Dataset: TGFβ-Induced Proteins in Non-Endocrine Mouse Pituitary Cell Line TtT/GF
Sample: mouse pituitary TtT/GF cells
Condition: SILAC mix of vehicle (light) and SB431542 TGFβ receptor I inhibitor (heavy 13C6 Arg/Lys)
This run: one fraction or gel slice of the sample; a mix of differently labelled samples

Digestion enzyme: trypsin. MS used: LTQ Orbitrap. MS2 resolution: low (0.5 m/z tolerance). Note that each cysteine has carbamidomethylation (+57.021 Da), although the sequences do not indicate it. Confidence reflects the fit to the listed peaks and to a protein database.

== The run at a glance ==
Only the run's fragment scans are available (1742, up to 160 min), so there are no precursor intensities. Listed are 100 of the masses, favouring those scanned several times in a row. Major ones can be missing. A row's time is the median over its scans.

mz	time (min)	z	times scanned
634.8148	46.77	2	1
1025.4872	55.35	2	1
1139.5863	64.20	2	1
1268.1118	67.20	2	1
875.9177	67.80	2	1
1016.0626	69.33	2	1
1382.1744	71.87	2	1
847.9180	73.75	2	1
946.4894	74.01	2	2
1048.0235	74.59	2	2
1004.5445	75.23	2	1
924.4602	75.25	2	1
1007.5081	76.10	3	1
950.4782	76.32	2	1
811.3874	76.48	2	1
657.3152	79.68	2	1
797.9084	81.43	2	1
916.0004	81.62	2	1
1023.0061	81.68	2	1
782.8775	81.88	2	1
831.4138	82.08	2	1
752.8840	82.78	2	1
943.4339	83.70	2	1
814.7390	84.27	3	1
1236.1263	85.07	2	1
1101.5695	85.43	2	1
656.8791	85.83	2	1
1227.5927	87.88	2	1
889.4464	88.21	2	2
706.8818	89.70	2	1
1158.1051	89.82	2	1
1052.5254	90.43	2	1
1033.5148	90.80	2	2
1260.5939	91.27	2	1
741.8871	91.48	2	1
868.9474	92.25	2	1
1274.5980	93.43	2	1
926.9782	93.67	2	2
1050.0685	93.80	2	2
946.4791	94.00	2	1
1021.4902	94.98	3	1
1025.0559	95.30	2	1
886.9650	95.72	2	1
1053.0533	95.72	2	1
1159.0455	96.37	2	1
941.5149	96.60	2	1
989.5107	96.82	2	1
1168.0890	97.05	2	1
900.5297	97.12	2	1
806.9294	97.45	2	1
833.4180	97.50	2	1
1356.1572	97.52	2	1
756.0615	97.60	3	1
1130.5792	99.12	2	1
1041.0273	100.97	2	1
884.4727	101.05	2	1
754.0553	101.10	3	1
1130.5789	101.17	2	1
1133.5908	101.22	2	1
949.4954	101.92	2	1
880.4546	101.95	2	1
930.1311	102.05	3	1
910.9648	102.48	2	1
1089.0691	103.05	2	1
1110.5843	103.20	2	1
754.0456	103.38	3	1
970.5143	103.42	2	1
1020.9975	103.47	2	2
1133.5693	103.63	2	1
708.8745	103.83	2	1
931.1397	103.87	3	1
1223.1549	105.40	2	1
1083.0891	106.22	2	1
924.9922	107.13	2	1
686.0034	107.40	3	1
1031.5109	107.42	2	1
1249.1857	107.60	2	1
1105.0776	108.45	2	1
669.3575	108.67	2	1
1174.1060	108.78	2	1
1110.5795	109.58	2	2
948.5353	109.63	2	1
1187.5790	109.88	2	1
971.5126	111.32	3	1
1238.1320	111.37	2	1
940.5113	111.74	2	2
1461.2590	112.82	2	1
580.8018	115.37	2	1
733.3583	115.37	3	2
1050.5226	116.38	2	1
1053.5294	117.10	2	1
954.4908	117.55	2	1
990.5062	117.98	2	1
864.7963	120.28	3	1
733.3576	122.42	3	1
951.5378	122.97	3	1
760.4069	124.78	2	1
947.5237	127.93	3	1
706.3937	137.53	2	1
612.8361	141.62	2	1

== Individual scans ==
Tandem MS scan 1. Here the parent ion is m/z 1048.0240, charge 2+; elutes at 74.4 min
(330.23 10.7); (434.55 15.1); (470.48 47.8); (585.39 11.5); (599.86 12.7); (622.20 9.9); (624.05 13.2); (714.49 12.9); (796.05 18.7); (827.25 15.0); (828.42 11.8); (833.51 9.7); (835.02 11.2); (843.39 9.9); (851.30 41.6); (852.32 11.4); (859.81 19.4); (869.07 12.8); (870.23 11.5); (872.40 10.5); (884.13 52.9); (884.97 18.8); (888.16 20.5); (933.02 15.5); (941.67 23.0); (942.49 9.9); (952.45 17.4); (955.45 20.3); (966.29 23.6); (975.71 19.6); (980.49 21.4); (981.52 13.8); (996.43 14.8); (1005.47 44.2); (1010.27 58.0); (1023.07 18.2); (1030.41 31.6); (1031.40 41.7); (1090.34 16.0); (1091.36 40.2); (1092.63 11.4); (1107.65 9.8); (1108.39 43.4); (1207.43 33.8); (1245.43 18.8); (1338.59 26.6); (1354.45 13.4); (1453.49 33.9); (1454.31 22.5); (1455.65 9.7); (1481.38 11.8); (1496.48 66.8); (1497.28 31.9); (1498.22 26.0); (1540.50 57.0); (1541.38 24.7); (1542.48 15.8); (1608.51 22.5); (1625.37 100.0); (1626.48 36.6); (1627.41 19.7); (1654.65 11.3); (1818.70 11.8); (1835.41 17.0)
Explained peaks:
y4	470.48
y7 +HDE	851.30
y8 +E	980.49
y9 +Q	1108.39
y10 +V	1207.43
y11 +M	1338.59
y12 +D	1453.49
y13 +S	1540.50
y14^2 +L	827.25
y15^2 +L	884.13
y16^2 +D	941.67
b8	888.16
b13	1496.48
b14 +E	1625.37
y9-H2O	1090.34
b6-H2O	624.05
b14-NH3	1608.51
b16-NH3	1818.70
y7 13C	852.32
y8 13C	981.52
y12 13C	1454.31
y13 13C	1541.38
b14 13C	1626.48
Best match: NVDLLSDMVQEHDEPILK (secure, 99%)
Source protein: Nucleosome assembly protein 1-like 1 (Nap1l1, P28656)

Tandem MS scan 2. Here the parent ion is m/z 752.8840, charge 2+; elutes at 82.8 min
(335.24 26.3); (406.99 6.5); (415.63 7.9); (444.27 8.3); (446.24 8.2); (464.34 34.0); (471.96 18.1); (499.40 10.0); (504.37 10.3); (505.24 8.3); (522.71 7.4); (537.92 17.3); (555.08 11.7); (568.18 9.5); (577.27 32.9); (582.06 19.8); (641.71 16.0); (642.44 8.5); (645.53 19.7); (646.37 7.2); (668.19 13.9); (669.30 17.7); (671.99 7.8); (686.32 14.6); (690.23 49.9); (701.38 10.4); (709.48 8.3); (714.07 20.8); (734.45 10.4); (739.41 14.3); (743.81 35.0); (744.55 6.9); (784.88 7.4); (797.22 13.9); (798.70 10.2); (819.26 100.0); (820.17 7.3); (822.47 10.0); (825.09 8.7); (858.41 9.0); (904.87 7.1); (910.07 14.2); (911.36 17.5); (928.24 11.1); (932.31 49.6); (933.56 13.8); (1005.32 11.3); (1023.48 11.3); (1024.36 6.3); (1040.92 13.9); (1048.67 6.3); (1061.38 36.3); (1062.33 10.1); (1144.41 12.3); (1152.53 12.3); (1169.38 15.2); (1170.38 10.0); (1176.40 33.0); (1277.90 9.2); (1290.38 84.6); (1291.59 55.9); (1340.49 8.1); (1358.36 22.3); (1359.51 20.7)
Explained peaks:
y3 +GMK	335.24
y4 +E	464.34
y5 +I	577.27
y6 +I	690.23
y7 +E	819.26
y8 +L	932.31
y9 +E	1061.38
y10 +D	1176.40
y11 +N	1290.38
b4	444.27
b6 +EL	686.32
b8 +EI	928.24
b12	1358.36
b5-H2O	555.08
b6-H2O	668.19
b6-NH3	669.30
b7-H2O	797.22
b8-NH3	911.36
b9-H2O	1023.48
b10-H2O	1152.53
b12-H2O	1340.49
precursor-H2O^2	743.81
precursor-NH3^2	744.55
y7 13C	820.17
y9 13C	1062.33
b12 13C	1359.51
Best match: TLNDELEIIEGMK (secure, 99%)
Source protein: 60 kDa heat shock protein, mitochondrial (Hspd1, P63038)

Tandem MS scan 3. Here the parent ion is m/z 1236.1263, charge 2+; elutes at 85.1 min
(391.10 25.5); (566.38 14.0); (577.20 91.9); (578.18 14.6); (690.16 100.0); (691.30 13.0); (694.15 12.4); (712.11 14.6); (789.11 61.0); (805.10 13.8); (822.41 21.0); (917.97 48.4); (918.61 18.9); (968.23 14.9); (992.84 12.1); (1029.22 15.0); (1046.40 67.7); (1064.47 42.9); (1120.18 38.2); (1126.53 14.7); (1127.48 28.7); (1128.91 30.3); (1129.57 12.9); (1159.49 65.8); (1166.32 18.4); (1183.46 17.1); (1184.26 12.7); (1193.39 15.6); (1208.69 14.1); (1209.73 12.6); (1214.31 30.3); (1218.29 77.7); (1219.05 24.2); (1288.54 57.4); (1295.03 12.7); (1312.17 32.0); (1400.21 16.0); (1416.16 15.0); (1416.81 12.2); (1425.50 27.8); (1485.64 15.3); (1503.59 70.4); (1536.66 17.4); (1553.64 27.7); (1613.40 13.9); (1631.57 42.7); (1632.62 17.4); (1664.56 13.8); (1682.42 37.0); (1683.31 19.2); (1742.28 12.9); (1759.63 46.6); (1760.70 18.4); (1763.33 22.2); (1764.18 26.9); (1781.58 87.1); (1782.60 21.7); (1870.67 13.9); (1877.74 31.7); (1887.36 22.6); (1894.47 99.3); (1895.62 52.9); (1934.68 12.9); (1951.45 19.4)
Explained peaks:
y3 +TDR	391.10
y5 +GE	577.20
y6 +L	690.16
y7 +V	789.11
y8 +E	917.97
y9 +Q	1046.40
y10 +L	1159.49
y11 +E	1288.54
y13 +SQ	1503.59
y14 +Q	1631.57
y15 +Q	1759.63
y19^2	1128.91
b6	712.11
b8 +QQ	968.23
b10 +SQ	1183.46
b12 +EL	1425.50
b13 +Q	1553.64
b14 +E	1682.42
b15 +V	1781.58
y9-NH3	1029.22
y16-NH3	1870.67
b6-H2O	694.15
b7-H2O	822.41
b10-NH3	1166.32
b13-NH3	1536.66
b14-H2O	1664.56
b16-NH3	1877.74
b17-NH3	1934.68
y5 13C	578.18
y6 13C	691.30
y14 13C	1632.62
b14 13C	1683.31
y15 13C	1760.70
b15 13C	1782.60
Best match: TLQQLQQQSQELQEVLGETDR (secure, 99%)
Source protein: V-type proton ATPase subunit a (Tcirg1, Q91W06)

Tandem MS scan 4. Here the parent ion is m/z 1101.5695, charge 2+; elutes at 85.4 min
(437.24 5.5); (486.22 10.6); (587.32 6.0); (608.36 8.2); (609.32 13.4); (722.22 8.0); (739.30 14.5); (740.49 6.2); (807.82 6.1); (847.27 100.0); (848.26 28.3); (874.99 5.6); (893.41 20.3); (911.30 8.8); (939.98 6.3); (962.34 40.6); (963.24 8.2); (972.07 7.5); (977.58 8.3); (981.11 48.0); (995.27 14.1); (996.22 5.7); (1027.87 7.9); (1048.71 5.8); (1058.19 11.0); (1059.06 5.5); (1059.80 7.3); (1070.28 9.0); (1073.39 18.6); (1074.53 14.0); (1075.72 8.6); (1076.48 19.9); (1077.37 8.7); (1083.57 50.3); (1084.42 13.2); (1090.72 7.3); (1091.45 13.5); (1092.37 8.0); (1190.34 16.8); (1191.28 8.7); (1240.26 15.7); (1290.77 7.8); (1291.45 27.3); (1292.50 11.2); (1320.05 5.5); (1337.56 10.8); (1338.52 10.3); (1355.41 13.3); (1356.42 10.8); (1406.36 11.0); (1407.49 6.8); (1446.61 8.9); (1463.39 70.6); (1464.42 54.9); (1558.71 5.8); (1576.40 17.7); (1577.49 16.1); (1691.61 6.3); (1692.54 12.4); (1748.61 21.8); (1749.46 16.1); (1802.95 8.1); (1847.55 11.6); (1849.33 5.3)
Explained peaks:
y4	486.22
y5 +T	587.32
y7 +PY	847.27
y8 +D	962.34
y9 +E	1091.45
y10 +V	1190.34
y11 +T	1291.45
y12 +D	1406.36
y13 +G	1463.39
y14 +I	1576.40
y15 +D	1691.61
y16 +G	1748.61
y16^2	874.99
y17 +V	1847.55
y18^2 +L	981.11
b7	739.30
b9 +GD	911.30
b12 +TVE	1240.26
b13 +D	1355.41
y9-H2O	1073.39
y14-H2O	1558.71
b4-NH3	437.24
b6-NH3	609.32
b7-NH3	722.22
b9-H2O	893.41
b10-NH3	995.27
b13-H2O	1337.56
b7 13C	740.49
y7 13C	848.26
y8 13C	963.24
b10-NH3 13C	996.22
y9-H2O 13C	1074.53
y10 13C	1191.28
y11 13C	1292.50
b13 13C	1356.42
y12 13C	1407.49
y13 13C	1464.42
y14 13C	1577.49
y16 13C	1749.46
Best match: QILVGDIGDTVEDPYTSFVK[Label:13C(6)] (secure, 99%)
Source protein: Cofilin-2 (Cfl2, P45591)

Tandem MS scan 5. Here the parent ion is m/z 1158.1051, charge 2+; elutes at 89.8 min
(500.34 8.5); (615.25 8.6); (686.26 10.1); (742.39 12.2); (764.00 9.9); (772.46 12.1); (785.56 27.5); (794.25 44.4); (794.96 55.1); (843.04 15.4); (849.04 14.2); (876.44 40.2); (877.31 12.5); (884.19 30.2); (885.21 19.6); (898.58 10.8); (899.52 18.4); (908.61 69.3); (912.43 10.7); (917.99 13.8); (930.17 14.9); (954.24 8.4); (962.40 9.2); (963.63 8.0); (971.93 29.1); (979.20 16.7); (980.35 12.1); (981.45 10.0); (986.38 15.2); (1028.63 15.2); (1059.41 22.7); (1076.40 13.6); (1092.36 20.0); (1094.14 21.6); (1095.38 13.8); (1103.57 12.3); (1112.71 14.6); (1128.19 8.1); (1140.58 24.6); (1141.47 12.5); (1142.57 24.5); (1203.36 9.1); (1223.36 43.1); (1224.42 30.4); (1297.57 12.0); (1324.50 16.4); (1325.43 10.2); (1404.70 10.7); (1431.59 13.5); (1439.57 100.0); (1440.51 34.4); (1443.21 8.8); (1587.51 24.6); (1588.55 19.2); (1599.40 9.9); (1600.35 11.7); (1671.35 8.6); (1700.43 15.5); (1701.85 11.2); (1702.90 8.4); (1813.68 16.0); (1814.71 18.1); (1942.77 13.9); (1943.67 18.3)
Explained peaks:
y5	615.25
y7 +CT	876.44
y9 +TD	1092.36
y12 +PLE	1431.59
y13 +R	1587.51
y13^2	794.25
y15^2 +LD	908.61
b7	884.19
b10 +PLE	1223.36
b11 +T	1324.50
b12 +D	1439.57
b13 +C	1599.40
b14 +T	1700.43
b15 +L	1813.68
b16 +E	1942.77
b16^2	971.93
y10-H2O	1203.36
b9-H2O	1076.40
y7 13C	877.31
b7 13C	885.21
b10 13C	1224.42
b11 13C	1325.43
b12 13C	1440.51
y13 13C	1588.55
b13 13C	1600.35
b15 13C	1814.71
b16 13C	1943.67
Best match: VVWDLDRPLETDCTLELLK (secure, 99%)
Source protein: Threonine--tRNA ligase 1, cytoplasmic (Tars1, Q9D0R2)

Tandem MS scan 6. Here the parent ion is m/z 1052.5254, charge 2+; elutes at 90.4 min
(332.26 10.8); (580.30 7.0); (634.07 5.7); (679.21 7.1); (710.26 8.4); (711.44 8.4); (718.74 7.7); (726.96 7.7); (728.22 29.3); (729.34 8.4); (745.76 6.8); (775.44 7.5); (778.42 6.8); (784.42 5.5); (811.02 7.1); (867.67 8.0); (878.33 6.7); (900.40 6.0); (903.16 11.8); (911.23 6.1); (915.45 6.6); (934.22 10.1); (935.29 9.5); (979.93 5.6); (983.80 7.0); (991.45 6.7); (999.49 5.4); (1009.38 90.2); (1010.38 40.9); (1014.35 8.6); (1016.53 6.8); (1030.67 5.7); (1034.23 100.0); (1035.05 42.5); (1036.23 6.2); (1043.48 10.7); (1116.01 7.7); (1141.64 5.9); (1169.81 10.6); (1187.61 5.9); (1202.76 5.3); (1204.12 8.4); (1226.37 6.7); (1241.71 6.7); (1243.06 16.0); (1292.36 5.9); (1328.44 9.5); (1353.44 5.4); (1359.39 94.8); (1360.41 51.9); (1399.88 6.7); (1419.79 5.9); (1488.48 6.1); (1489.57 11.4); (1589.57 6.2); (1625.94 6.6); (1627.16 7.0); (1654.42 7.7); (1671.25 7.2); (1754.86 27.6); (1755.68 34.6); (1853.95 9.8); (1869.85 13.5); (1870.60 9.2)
Explained peaks:
y5	580.30
y6 +V	679.21
y7 +V	778.42
y9 +GV	934.22
y13	1359.39
y10-NH3	1016.53
b7-NH3	728.22
precursor-H2O^2	1043.48
b7-NH3 13C	729.34
y13 13C	1360.41
Best match: GMSLNLEPDNVGVVVFGNDK (probable, 90%)
Source protein: ATP synthase F(1) complex subunit alpha, mitochondrial (Atp5f1a, Q03265)

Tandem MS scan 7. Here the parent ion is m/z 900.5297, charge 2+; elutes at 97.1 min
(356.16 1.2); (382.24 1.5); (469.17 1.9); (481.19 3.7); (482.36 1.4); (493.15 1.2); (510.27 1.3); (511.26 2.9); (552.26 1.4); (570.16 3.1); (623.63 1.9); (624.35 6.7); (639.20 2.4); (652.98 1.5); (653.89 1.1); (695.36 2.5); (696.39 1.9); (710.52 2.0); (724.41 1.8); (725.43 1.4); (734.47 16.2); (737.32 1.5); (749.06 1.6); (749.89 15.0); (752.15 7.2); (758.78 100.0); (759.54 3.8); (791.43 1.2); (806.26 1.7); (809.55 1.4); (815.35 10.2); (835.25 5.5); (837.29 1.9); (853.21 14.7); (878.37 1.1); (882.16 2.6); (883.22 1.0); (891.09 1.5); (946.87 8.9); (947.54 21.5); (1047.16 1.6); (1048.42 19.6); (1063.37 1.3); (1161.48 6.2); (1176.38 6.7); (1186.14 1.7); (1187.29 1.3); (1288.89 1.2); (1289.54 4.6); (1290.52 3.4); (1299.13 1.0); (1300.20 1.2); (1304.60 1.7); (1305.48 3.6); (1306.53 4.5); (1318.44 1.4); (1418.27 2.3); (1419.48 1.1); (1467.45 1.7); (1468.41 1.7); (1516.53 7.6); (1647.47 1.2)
Explained peaks:
y4	511.26
y5 +L	624.35
y8 +PLI	947.54
y9 +T	1048.42
y10 +L	1161.48
y12^2 +EE	710.52
y13 +P	1516.53
y13^2	758.78
y14^2 +L	815.35
b6	639.20
b7 +L	752.15
b8 +T	853.21
b11 +PLI	1176.38
b12 +L	1289.54
y13-H2O^2	749.89
b7-H2O	734.47
b8-H2O	835.25
Best match: GLLPEELTPLILETQK[Label:13C(6)] (secure, 99%)
Source protein: Electron transfer flavoprotein subunit alpha, mitochondrial (Etfa, Q99LC5)

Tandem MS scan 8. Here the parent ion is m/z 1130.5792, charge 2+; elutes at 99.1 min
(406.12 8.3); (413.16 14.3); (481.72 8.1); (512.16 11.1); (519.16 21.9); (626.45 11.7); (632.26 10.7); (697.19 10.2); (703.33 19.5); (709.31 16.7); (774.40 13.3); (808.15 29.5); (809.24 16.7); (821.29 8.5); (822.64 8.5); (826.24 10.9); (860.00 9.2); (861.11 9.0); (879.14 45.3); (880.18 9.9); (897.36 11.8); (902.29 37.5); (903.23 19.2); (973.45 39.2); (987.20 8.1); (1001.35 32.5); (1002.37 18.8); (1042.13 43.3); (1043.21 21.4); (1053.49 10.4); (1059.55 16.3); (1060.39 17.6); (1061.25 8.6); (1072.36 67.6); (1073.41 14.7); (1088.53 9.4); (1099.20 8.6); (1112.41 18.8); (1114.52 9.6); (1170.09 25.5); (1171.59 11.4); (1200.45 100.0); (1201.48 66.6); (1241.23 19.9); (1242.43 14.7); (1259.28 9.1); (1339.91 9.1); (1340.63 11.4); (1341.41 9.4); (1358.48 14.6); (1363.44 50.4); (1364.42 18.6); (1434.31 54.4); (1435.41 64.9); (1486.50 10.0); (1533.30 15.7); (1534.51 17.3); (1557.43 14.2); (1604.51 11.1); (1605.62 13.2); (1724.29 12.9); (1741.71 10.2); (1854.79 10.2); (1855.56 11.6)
Explained peaks:
y4	406.12
y5 +L	519.16
y6 +I	632.26
y7 +A	703.33
y8 +A	774.40
y9 +Q	902.29
y10 +V	1001.35
y11 +A	1072.36
y13 +GA	1200.45
y14 +Y	1363.44
y15 +A	1434.31
y17 +AV	1604.51
y20^2 +PDE	973.45
b8	826.24
b9 +A	897.36
b10 +Y	1060.39
b13 +GAA	1259.28
b14 +V	1358.48
b15 +Q	1486.50
b16 +A	1557.43
b18 +AI	1741.71
b19 +L	1854.79
b8-H2O	808.15
b9-H2O	879.14
b10-H2O	1042.13
b11-H2O	1099.20
y9 13C	903.23
y10 13C	1002.37
b10 13C	1061.25
y11 13C	1073.41
y13 13C	1201.48
y14 13C	1364.42
y17 13C	1605.62
Best match: SINPDEAVAYGAAVQAAILSGDK (secure, 99%)
Source protein: Heat shock cognate 71 kDa protein (Hspa8, P63017)

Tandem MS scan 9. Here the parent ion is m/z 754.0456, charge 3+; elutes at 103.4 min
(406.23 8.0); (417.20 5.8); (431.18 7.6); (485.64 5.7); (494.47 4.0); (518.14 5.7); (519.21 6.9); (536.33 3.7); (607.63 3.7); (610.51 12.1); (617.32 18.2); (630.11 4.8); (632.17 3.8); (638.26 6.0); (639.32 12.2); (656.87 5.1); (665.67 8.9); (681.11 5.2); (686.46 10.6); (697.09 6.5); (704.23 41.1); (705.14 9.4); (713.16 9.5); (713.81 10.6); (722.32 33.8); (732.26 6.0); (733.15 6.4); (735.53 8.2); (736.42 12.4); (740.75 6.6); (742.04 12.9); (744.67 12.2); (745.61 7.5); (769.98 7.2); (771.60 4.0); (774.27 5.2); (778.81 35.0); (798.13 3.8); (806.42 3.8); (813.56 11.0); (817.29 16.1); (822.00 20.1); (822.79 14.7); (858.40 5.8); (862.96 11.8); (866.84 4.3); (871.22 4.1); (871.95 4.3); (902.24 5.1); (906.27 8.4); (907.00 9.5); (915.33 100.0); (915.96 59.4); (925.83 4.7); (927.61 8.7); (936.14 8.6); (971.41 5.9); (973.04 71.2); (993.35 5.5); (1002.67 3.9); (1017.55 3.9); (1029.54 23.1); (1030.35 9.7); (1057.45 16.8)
Explained peaks:
y4	518.14
y5 +V	617.32
y6 +S	704.23
y7 +L	817.29
y15^2	866.84
y16^2 +P	915.33
y17^2 +D	973.04
y18^2 +L	1029.54
b4	431.18
b10^2	536.33
b12^2 +MQ	665.67
b13^2 +L	722.32
b14^2 +L	778.81
b16^2 +SV	871.95
b17^2 +E	936.14
b19^2 +IE	1057.45
b13-H2O^2	713.16
y6 13C	705.14
Best match: DSLDPSFTHAMQLLSVEIEK (secure, 99%)
Source protein: KH domain-containing, RNA-binding, signal transduction-associated protein 1 (Khdrbs1, Q60749)

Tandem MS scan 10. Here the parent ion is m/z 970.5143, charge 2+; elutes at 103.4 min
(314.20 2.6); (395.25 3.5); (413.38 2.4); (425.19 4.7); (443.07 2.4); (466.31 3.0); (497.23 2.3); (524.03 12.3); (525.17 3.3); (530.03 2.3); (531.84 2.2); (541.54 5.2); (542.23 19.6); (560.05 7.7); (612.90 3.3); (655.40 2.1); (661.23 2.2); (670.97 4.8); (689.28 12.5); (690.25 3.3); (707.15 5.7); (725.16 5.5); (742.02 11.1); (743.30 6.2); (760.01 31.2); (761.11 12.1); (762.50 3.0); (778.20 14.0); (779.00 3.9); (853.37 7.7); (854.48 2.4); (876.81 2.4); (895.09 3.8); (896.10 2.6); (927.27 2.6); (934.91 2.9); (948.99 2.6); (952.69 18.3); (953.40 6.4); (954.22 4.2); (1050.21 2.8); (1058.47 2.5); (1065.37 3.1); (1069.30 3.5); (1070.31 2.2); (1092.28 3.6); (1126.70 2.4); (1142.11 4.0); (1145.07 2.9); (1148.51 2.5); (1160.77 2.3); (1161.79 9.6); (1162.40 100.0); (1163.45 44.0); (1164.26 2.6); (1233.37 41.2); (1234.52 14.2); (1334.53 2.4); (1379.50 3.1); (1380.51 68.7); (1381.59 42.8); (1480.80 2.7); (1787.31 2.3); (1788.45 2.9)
Explained peaks:
y7	725.16
y8 +Q	853.37
y10 +VI	1065.37
y11 +P	1162.40
y12 +A	1233.37
y13 +F	1380.51
b5	560.05
b7 +FA	778.20
y10-H2O^2	524.03
b4-H2O	443.07
b5-H2O	542.23
b6-H2O	689.28
b7-H2O	760.01
b10-H2O	1069.30
b6-H2O 13C	690.25
b7-H2O 13C	761.11
b7 13C	779.00
y8 13C	854.48
b10-H2O 13C	1070.31
y11 13C	1163.45
y12 13C	1234.52
y13 13C	1381.59
Best match: ETETVFAPVIQAGMEALK[Label:13C(6)] (probable, 90%)
Source protein: SEC24 homolog C, COPII coat complex component (Sec24c, G3X972)

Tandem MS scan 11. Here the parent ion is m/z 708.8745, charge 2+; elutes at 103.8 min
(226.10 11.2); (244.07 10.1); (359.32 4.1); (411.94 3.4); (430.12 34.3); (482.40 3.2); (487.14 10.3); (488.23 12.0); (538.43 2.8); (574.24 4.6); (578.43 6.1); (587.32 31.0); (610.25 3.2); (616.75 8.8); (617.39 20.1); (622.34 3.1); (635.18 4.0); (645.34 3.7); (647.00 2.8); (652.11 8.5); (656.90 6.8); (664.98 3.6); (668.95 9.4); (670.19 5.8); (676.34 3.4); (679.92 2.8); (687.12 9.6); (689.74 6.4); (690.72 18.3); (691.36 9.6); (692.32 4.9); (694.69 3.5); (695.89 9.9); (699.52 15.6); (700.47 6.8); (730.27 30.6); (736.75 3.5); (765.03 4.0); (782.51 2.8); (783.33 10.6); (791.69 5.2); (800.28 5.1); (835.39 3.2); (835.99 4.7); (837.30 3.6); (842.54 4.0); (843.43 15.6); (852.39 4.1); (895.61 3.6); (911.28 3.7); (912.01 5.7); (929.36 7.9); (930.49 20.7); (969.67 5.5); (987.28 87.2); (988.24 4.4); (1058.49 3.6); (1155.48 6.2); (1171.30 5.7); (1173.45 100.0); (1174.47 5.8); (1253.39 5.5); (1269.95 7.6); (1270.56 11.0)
Explained peaks:
y3 +LVK	359.32
y4 +E	488.23
y5 +E	617.39
y6 +L	730.27
y7 +L	843.43
y8 +S	930.49
y9 +G	987.28
y10 +W	1173.45
y10^2	587.32
y11^2 +E	652.11
b2 +NE	244.07
b3 +W	430.12
b4 +G	487.14
b5 +S	574.24
b6 +L	687.12
b7 +L	800.28
b8 +E	929.36
b9 +E	1058.49
b11 +LV	1270.56
y10-H2O	1155.48
b2-H2O	226.10
b7-NH3	783.33
b8-H2O	911.28
y9 13C	988.24
y10 13C	1174.47
Best match: NEWGSLLEELVK (secure, 99%)
Source protein: ATP-dependent 6-phosphofructokinase, liver type (Pfkl, P12382)

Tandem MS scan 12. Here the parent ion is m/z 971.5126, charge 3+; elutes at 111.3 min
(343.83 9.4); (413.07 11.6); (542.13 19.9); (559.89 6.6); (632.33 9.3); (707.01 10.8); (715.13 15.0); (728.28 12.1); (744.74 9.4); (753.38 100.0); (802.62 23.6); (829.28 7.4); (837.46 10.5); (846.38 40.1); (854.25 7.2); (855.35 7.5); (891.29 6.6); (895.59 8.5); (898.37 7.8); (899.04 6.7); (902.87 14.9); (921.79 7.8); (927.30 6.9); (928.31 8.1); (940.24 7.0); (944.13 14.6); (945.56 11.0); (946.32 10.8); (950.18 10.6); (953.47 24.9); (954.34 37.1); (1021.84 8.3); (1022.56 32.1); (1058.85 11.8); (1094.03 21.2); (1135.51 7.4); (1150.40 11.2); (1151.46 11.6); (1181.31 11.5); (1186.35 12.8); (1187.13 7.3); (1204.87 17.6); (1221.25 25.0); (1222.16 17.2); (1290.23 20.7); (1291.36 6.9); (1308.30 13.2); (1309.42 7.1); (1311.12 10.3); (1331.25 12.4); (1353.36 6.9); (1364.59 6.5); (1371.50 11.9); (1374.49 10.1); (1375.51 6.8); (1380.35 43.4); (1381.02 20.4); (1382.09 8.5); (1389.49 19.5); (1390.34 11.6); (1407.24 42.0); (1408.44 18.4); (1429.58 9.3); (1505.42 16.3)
Explained peaks:
y10	1022.56
y11 +L	1135.51
y14 +PCI	1505.42
y14^2	753.38
y15^2 +V	802.62
y16^2 +S	846.38
y17^2 +L	902.87
y22^2	1204.87
b11	1221.25
b12 +S	1308.30
b13 +V	1407.24
b17^2	945.56
b25^2	1331.25
b26^2 +V	1380.35
b9-NH3	944.13
b13-H2O	1389.49
b12-H2O or y24^2	1290.23
y25^2 or b26-H2O^2	1371.50
b11 13C	1222.16
b12 13C	1309.42
b13-H2O 13C	1390.34
Best match: GLYGINEDVFLSVPCILGQNGISDVVK[Label:13C(6)] (probable, 90%)
Source protein: L-lactate dehydrogenase A chain (Ldha, P06151)

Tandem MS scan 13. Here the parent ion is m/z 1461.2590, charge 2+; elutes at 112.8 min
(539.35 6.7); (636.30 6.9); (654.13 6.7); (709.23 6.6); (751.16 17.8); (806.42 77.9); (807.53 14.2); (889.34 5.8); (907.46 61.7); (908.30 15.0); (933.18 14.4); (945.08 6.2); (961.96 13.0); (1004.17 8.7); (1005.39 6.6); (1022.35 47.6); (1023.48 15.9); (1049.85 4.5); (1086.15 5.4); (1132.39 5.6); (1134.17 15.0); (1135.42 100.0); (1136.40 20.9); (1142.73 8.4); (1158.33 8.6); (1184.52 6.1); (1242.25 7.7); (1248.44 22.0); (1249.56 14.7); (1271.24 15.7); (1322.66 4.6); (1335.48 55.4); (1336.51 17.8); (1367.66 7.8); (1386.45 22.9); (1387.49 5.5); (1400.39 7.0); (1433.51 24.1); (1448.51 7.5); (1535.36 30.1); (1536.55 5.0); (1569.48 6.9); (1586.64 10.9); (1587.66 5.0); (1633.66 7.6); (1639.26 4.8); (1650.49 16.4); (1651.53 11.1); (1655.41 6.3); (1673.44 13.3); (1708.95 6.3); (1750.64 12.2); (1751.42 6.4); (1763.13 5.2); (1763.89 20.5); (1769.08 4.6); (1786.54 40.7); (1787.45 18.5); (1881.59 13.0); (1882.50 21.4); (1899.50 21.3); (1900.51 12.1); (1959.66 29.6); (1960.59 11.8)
Explained peaks:
y7	709.23
y8 +P	806.42
y9 +T	907.46
y10 +D	1022.35
y11 +I	1135.42
y12 +I	1248.44
y13 +S	1335.48
y14 +I	1448.51
y16 +DS	1650.49
y17 +L	1763.89
y19 +PV	1959.66
y21^2 +PN	1086.15
y22^2 +L	1142.73
y24^2 +AQ	1242.25
b6	751.16
b8 +PN	961.96
b10 +PV	1158.33
b11 +L	1271.24
b12 +D	1386.45
b14 +SI	1586.64
b15 +S	1673.44
b16 +I	1786.54
b17 +I	1899.50
y9-H2O	889.34
y10-H2O	1004.17
y16-NH3	1633.66
b8-NH3	945.08
b14-NH3	1569.48
b15-H2O	1655.41
b17-H2O	1881.59
y8 13C	807.53
y9 13C	908.30
y10 13C	1023.48
y11 13C	1136.40
y12 13C	1249.56
y13 13C	1336.51
b14 13C	1587.66
y16 13C	1651.53
b16 13C	1787.45
b17 13C	1900.51
y19 13C	1960.59
Best match: FMCAQLPNPVLDSISIIDTPGILSGEK[Label:13C(6)] (secure, 99%)
Source protein: EH domain-containing protein 1 (Ehd1, Q9WVK4)

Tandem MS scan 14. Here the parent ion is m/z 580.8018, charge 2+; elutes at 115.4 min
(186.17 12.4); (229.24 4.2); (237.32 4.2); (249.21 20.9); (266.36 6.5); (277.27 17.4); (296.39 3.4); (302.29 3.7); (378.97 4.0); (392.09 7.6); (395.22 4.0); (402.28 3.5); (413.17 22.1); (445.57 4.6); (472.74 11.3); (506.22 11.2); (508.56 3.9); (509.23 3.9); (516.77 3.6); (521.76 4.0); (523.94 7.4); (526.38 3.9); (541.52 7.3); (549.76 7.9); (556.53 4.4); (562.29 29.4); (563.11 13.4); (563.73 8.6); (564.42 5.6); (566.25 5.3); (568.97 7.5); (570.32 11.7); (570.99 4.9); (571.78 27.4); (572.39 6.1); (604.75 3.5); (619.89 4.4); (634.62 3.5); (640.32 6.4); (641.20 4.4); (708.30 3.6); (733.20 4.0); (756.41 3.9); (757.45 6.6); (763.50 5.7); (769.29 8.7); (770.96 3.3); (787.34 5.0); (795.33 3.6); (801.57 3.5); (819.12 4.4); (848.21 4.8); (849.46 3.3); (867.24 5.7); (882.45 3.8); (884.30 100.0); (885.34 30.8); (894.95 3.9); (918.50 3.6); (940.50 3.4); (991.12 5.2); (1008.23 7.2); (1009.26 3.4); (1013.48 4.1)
Explained peaks:
y4	526.38
y5 +N	640.32
y6 +E	769.29
y7 +D	884.30
y8 +E	1013.48
b2 +FE	277.27
b3 +D	392.09
y4-NH3	509.23
y2-NH3 or a2	249.21
precursor-H2O^2	571.78
y7 13C	885.34
Best match: FEDENFILK[Label:13C(6)] (secure, 99%)
Source protein: Peptidyl-prolyl cis-trans isomerase A (Ppia, P17742)

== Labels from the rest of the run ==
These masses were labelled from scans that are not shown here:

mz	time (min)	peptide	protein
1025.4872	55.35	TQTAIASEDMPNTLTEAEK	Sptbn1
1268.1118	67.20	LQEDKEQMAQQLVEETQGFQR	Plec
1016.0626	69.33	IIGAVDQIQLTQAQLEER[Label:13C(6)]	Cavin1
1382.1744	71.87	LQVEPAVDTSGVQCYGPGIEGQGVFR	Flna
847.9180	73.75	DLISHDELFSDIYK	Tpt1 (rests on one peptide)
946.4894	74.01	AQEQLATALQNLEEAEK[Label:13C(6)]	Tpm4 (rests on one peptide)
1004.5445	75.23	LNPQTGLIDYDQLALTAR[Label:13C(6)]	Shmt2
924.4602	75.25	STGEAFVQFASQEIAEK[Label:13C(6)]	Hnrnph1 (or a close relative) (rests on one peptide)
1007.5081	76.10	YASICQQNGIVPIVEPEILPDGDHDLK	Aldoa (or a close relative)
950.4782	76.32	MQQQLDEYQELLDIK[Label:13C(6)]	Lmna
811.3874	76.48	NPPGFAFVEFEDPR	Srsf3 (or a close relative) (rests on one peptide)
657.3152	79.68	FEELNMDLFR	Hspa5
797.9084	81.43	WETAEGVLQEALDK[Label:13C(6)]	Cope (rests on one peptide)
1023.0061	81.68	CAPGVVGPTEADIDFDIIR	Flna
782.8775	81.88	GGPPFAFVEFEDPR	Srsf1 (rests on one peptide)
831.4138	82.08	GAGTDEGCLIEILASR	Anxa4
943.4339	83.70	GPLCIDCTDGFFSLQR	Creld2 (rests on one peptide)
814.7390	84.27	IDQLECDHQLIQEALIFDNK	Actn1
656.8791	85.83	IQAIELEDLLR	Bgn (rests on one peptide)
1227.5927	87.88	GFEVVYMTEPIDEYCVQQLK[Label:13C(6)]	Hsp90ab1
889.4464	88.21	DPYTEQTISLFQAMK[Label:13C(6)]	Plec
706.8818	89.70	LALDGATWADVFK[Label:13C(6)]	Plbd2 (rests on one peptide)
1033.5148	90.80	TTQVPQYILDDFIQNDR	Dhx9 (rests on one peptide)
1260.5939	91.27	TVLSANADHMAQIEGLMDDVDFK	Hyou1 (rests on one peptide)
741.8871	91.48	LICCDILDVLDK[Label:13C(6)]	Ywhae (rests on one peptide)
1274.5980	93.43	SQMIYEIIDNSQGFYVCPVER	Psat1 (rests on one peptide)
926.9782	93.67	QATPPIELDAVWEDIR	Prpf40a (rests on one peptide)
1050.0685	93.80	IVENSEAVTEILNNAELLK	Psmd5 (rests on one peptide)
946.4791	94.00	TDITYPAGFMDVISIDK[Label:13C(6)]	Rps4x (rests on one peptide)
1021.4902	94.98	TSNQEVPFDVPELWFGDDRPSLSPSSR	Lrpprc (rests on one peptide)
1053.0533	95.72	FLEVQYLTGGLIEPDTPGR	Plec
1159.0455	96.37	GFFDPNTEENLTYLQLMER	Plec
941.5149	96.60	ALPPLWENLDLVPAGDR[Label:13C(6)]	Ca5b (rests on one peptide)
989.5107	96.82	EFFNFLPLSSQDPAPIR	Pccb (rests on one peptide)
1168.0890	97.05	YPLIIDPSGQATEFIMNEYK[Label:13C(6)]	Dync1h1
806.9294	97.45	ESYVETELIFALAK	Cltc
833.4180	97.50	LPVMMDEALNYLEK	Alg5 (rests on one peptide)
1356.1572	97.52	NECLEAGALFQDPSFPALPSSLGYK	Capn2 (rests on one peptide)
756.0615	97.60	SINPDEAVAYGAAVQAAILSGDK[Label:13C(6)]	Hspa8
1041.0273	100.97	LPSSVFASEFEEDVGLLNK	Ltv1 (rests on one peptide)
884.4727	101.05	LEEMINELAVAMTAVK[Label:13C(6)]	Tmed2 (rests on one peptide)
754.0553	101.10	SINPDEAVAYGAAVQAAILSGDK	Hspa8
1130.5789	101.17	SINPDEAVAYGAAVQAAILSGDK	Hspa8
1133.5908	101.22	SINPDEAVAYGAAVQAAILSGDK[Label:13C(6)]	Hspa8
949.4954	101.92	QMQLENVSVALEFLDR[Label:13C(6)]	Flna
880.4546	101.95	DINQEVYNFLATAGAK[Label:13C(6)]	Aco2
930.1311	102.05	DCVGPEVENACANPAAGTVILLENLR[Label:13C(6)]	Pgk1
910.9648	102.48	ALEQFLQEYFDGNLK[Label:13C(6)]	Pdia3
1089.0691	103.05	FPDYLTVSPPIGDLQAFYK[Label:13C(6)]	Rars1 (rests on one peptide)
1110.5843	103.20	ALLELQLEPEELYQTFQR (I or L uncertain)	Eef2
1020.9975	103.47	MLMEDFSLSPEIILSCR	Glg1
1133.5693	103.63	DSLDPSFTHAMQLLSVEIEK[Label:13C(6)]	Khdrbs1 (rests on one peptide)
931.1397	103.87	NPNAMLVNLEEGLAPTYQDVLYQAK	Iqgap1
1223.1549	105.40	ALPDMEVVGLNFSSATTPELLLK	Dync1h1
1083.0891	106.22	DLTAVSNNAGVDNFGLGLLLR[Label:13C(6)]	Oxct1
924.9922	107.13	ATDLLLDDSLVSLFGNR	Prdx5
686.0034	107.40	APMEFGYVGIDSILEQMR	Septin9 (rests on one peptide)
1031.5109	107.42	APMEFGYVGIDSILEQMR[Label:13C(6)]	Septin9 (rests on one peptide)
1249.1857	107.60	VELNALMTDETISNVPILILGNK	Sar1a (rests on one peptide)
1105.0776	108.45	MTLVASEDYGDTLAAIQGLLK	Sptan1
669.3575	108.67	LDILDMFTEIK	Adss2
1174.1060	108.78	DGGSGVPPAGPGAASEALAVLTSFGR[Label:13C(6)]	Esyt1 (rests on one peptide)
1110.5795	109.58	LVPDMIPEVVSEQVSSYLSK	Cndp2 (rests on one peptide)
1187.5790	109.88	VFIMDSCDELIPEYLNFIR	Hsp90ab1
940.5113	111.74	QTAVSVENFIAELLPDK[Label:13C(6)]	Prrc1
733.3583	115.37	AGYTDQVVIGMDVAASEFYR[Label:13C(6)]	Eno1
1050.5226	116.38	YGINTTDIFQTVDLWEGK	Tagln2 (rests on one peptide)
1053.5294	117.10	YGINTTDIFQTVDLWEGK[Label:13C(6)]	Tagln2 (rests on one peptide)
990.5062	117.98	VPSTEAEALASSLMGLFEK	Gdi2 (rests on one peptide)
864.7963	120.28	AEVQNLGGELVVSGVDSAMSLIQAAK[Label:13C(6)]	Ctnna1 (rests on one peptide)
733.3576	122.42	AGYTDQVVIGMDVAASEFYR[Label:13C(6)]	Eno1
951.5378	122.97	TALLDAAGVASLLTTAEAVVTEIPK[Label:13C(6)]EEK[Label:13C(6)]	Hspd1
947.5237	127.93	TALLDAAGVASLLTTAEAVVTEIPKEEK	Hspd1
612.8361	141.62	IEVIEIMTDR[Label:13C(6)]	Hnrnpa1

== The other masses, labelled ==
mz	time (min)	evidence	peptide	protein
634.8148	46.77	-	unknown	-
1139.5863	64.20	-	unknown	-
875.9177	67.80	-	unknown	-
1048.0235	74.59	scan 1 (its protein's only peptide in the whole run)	NVDLLSDMVQEHDEPILK	Nap1l1 (rests on one peptide)
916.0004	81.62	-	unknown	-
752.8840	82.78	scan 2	TLNDELEIIEGMK	Hspd1
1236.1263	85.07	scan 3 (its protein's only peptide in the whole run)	TLQQLQQQSQELQEVLGETDR	Tcirg1 (rests on one peptide)
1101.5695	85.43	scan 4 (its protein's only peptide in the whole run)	QILVGDIGDTVEDPYTSFVK[Label:13C(6)]	Cfl2 (rests on one peptide)
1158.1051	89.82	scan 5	VVWDLDRPLETDCTLELLK	Tars1
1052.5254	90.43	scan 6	GMSLNLEPDNVGVVVFGNDK	Atp5f1a
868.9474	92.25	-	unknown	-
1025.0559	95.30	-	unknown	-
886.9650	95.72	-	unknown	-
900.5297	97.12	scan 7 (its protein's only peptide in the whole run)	GLLPEELTPLILETQK[Label:13C(6)]	Etfa (rests on one peptide)
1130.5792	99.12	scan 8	SINPDEAVAYGAAVQAAILSGDK	Hspa8
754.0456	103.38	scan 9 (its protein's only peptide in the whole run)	DSLDPSFTHAMQLLSVEIEK	Khdrbs1 (rests on one peptide)
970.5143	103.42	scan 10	ETETVFAPVIQAGMEALK[Label:13C(6)]	Sec24c
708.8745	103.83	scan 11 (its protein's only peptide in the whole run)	NEWGSLLEELVK	Pfkl (rests on one peptide)
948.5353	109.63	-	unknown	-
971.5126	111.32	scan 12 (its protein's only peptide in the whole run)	GLYGINEDVFLSVPCILGQNGISDVVK[Label:13C(6)]	Ldha (rests on one peptide)
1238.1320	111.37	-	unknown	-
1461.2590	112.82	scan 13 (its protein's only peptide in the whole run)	FMCAQLPNPVLDSISIIDTPGILSGEK[Label:13C(6)]	Ehd1 (rests on one peptide)
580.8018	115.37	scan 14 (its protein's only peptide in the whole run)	FEDENFILK[Label:13C(6)]	Ppia (rests on one peptide)
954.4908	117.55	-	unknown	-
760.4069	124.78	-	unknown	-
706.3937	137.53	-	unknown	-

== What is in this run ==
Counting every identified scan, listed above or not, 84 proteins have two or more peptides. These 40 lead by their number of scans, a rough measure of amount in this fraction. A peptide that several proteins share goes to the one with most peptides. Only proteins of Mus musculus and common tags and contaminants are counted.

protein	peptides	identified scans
Actin, cytoplasmic 2 (Actg1, P63260) (or a close relative)	4	173
Pyruvate kinase PKM (Pkm, P52480)	6	101
Vimentin (Vim, P20152)	7	58
Endoplasmin (Hsp90b1, P08113)	4	41
Alpha-enolase (Eno1, P17182)	3	31
Actin, alpha cardiac muscle 1 (Actc1, P68033) (or a close relative)	2	30
Elongation factor 1-alpha 1 (Eef1a1, P10126)	2	23
Plectin (Plec, Q9QXS1)	9	22
60 kDa heat shock protein, mitochondrial (Hspd1, P63038)	6	19
Filamin-A (Flna, Q8BTM8)	10	17
Elongation factor 2 (Eef2, P58252)	4	17
Heat shock cognate 71 kDa protein (Hspa8, P63017)	4	16
Protein disulfide-isomerase (P4hb, P09103)	4	14
Clathrin heavy chain 1 (Cltc, Q68FD5)	6	13
Alpha-actinin-1 (Actn1, Q7TPR4)	7	11
Transitional endoplasmic reticulum ATPase (Vcp, Q01853)	5	11
Heterogeneous nuclear ribonucleoprotein A1 (Hnrnpa1, P49312)	2	11
Heat shock protein HSP 90-beta (Hsp90ab1, P11499)	3	10
Annexin A2 (Anxa2, P07356)	2	10
Myosin-9 (Myh9, Q8VDD5)	5	9
Phosphoglycerate kinase 1 (Pgk1, P09411)	3	9
Ribonuclease inhibitor (Rnh1, Q91VI7)	5	8
Cytoplasmic dynein 1 heavy chain 1 (Dync1h1, Q9JHU4)	4	8
Spectrin alpha chain, non-erythrocytic 1 (Sptan1, P16546)	5	7
Nestin (Nes, Q6P5H2)	4	7
14-3-3 protein zeta/delta (Ywhaz, P63101)	3	7
Aconitate hydratase, mitochondrial (Aco2, Q99KI0)	3	6
Nucleophosmin (Npm1, Q61937)	3	6
Annexin A6 (Anxa6, P14824)	3	6
Prelamin-A/C (Lmna, P48678)	2	6
Protein disulfide-isomerase A3 (Pdia3, P27773)	2	6
Calnexin (Canx, P35564)	2	6
ATP synthase F(1) complex subunit alpha, mitochondrial (Atp5f1a, Q03265)	2	6
Spectrin beta chain, non-erythrocytic 1 (Sptbn1, Q62261)	4	5
Importin-5 (Ipo5, Q8BKC5)	3	5
Annexin A1 (Anxa1, P10107)	3	5
Caveolae-associated protein 1 (Cavin1, O54724)	3	5
Dolichyl-diphosphooligosaccharide--protein glycosyltransferase subunit 2 (Rpn2, Q9DBG6)	3	5
Cofilin-1 (Cfl1, P18760)	2	5
Serine/threonine-protein phosphatase PP1-alpha catalytic subunit (Ppp1ca, P62137) (or a close relative)	2	5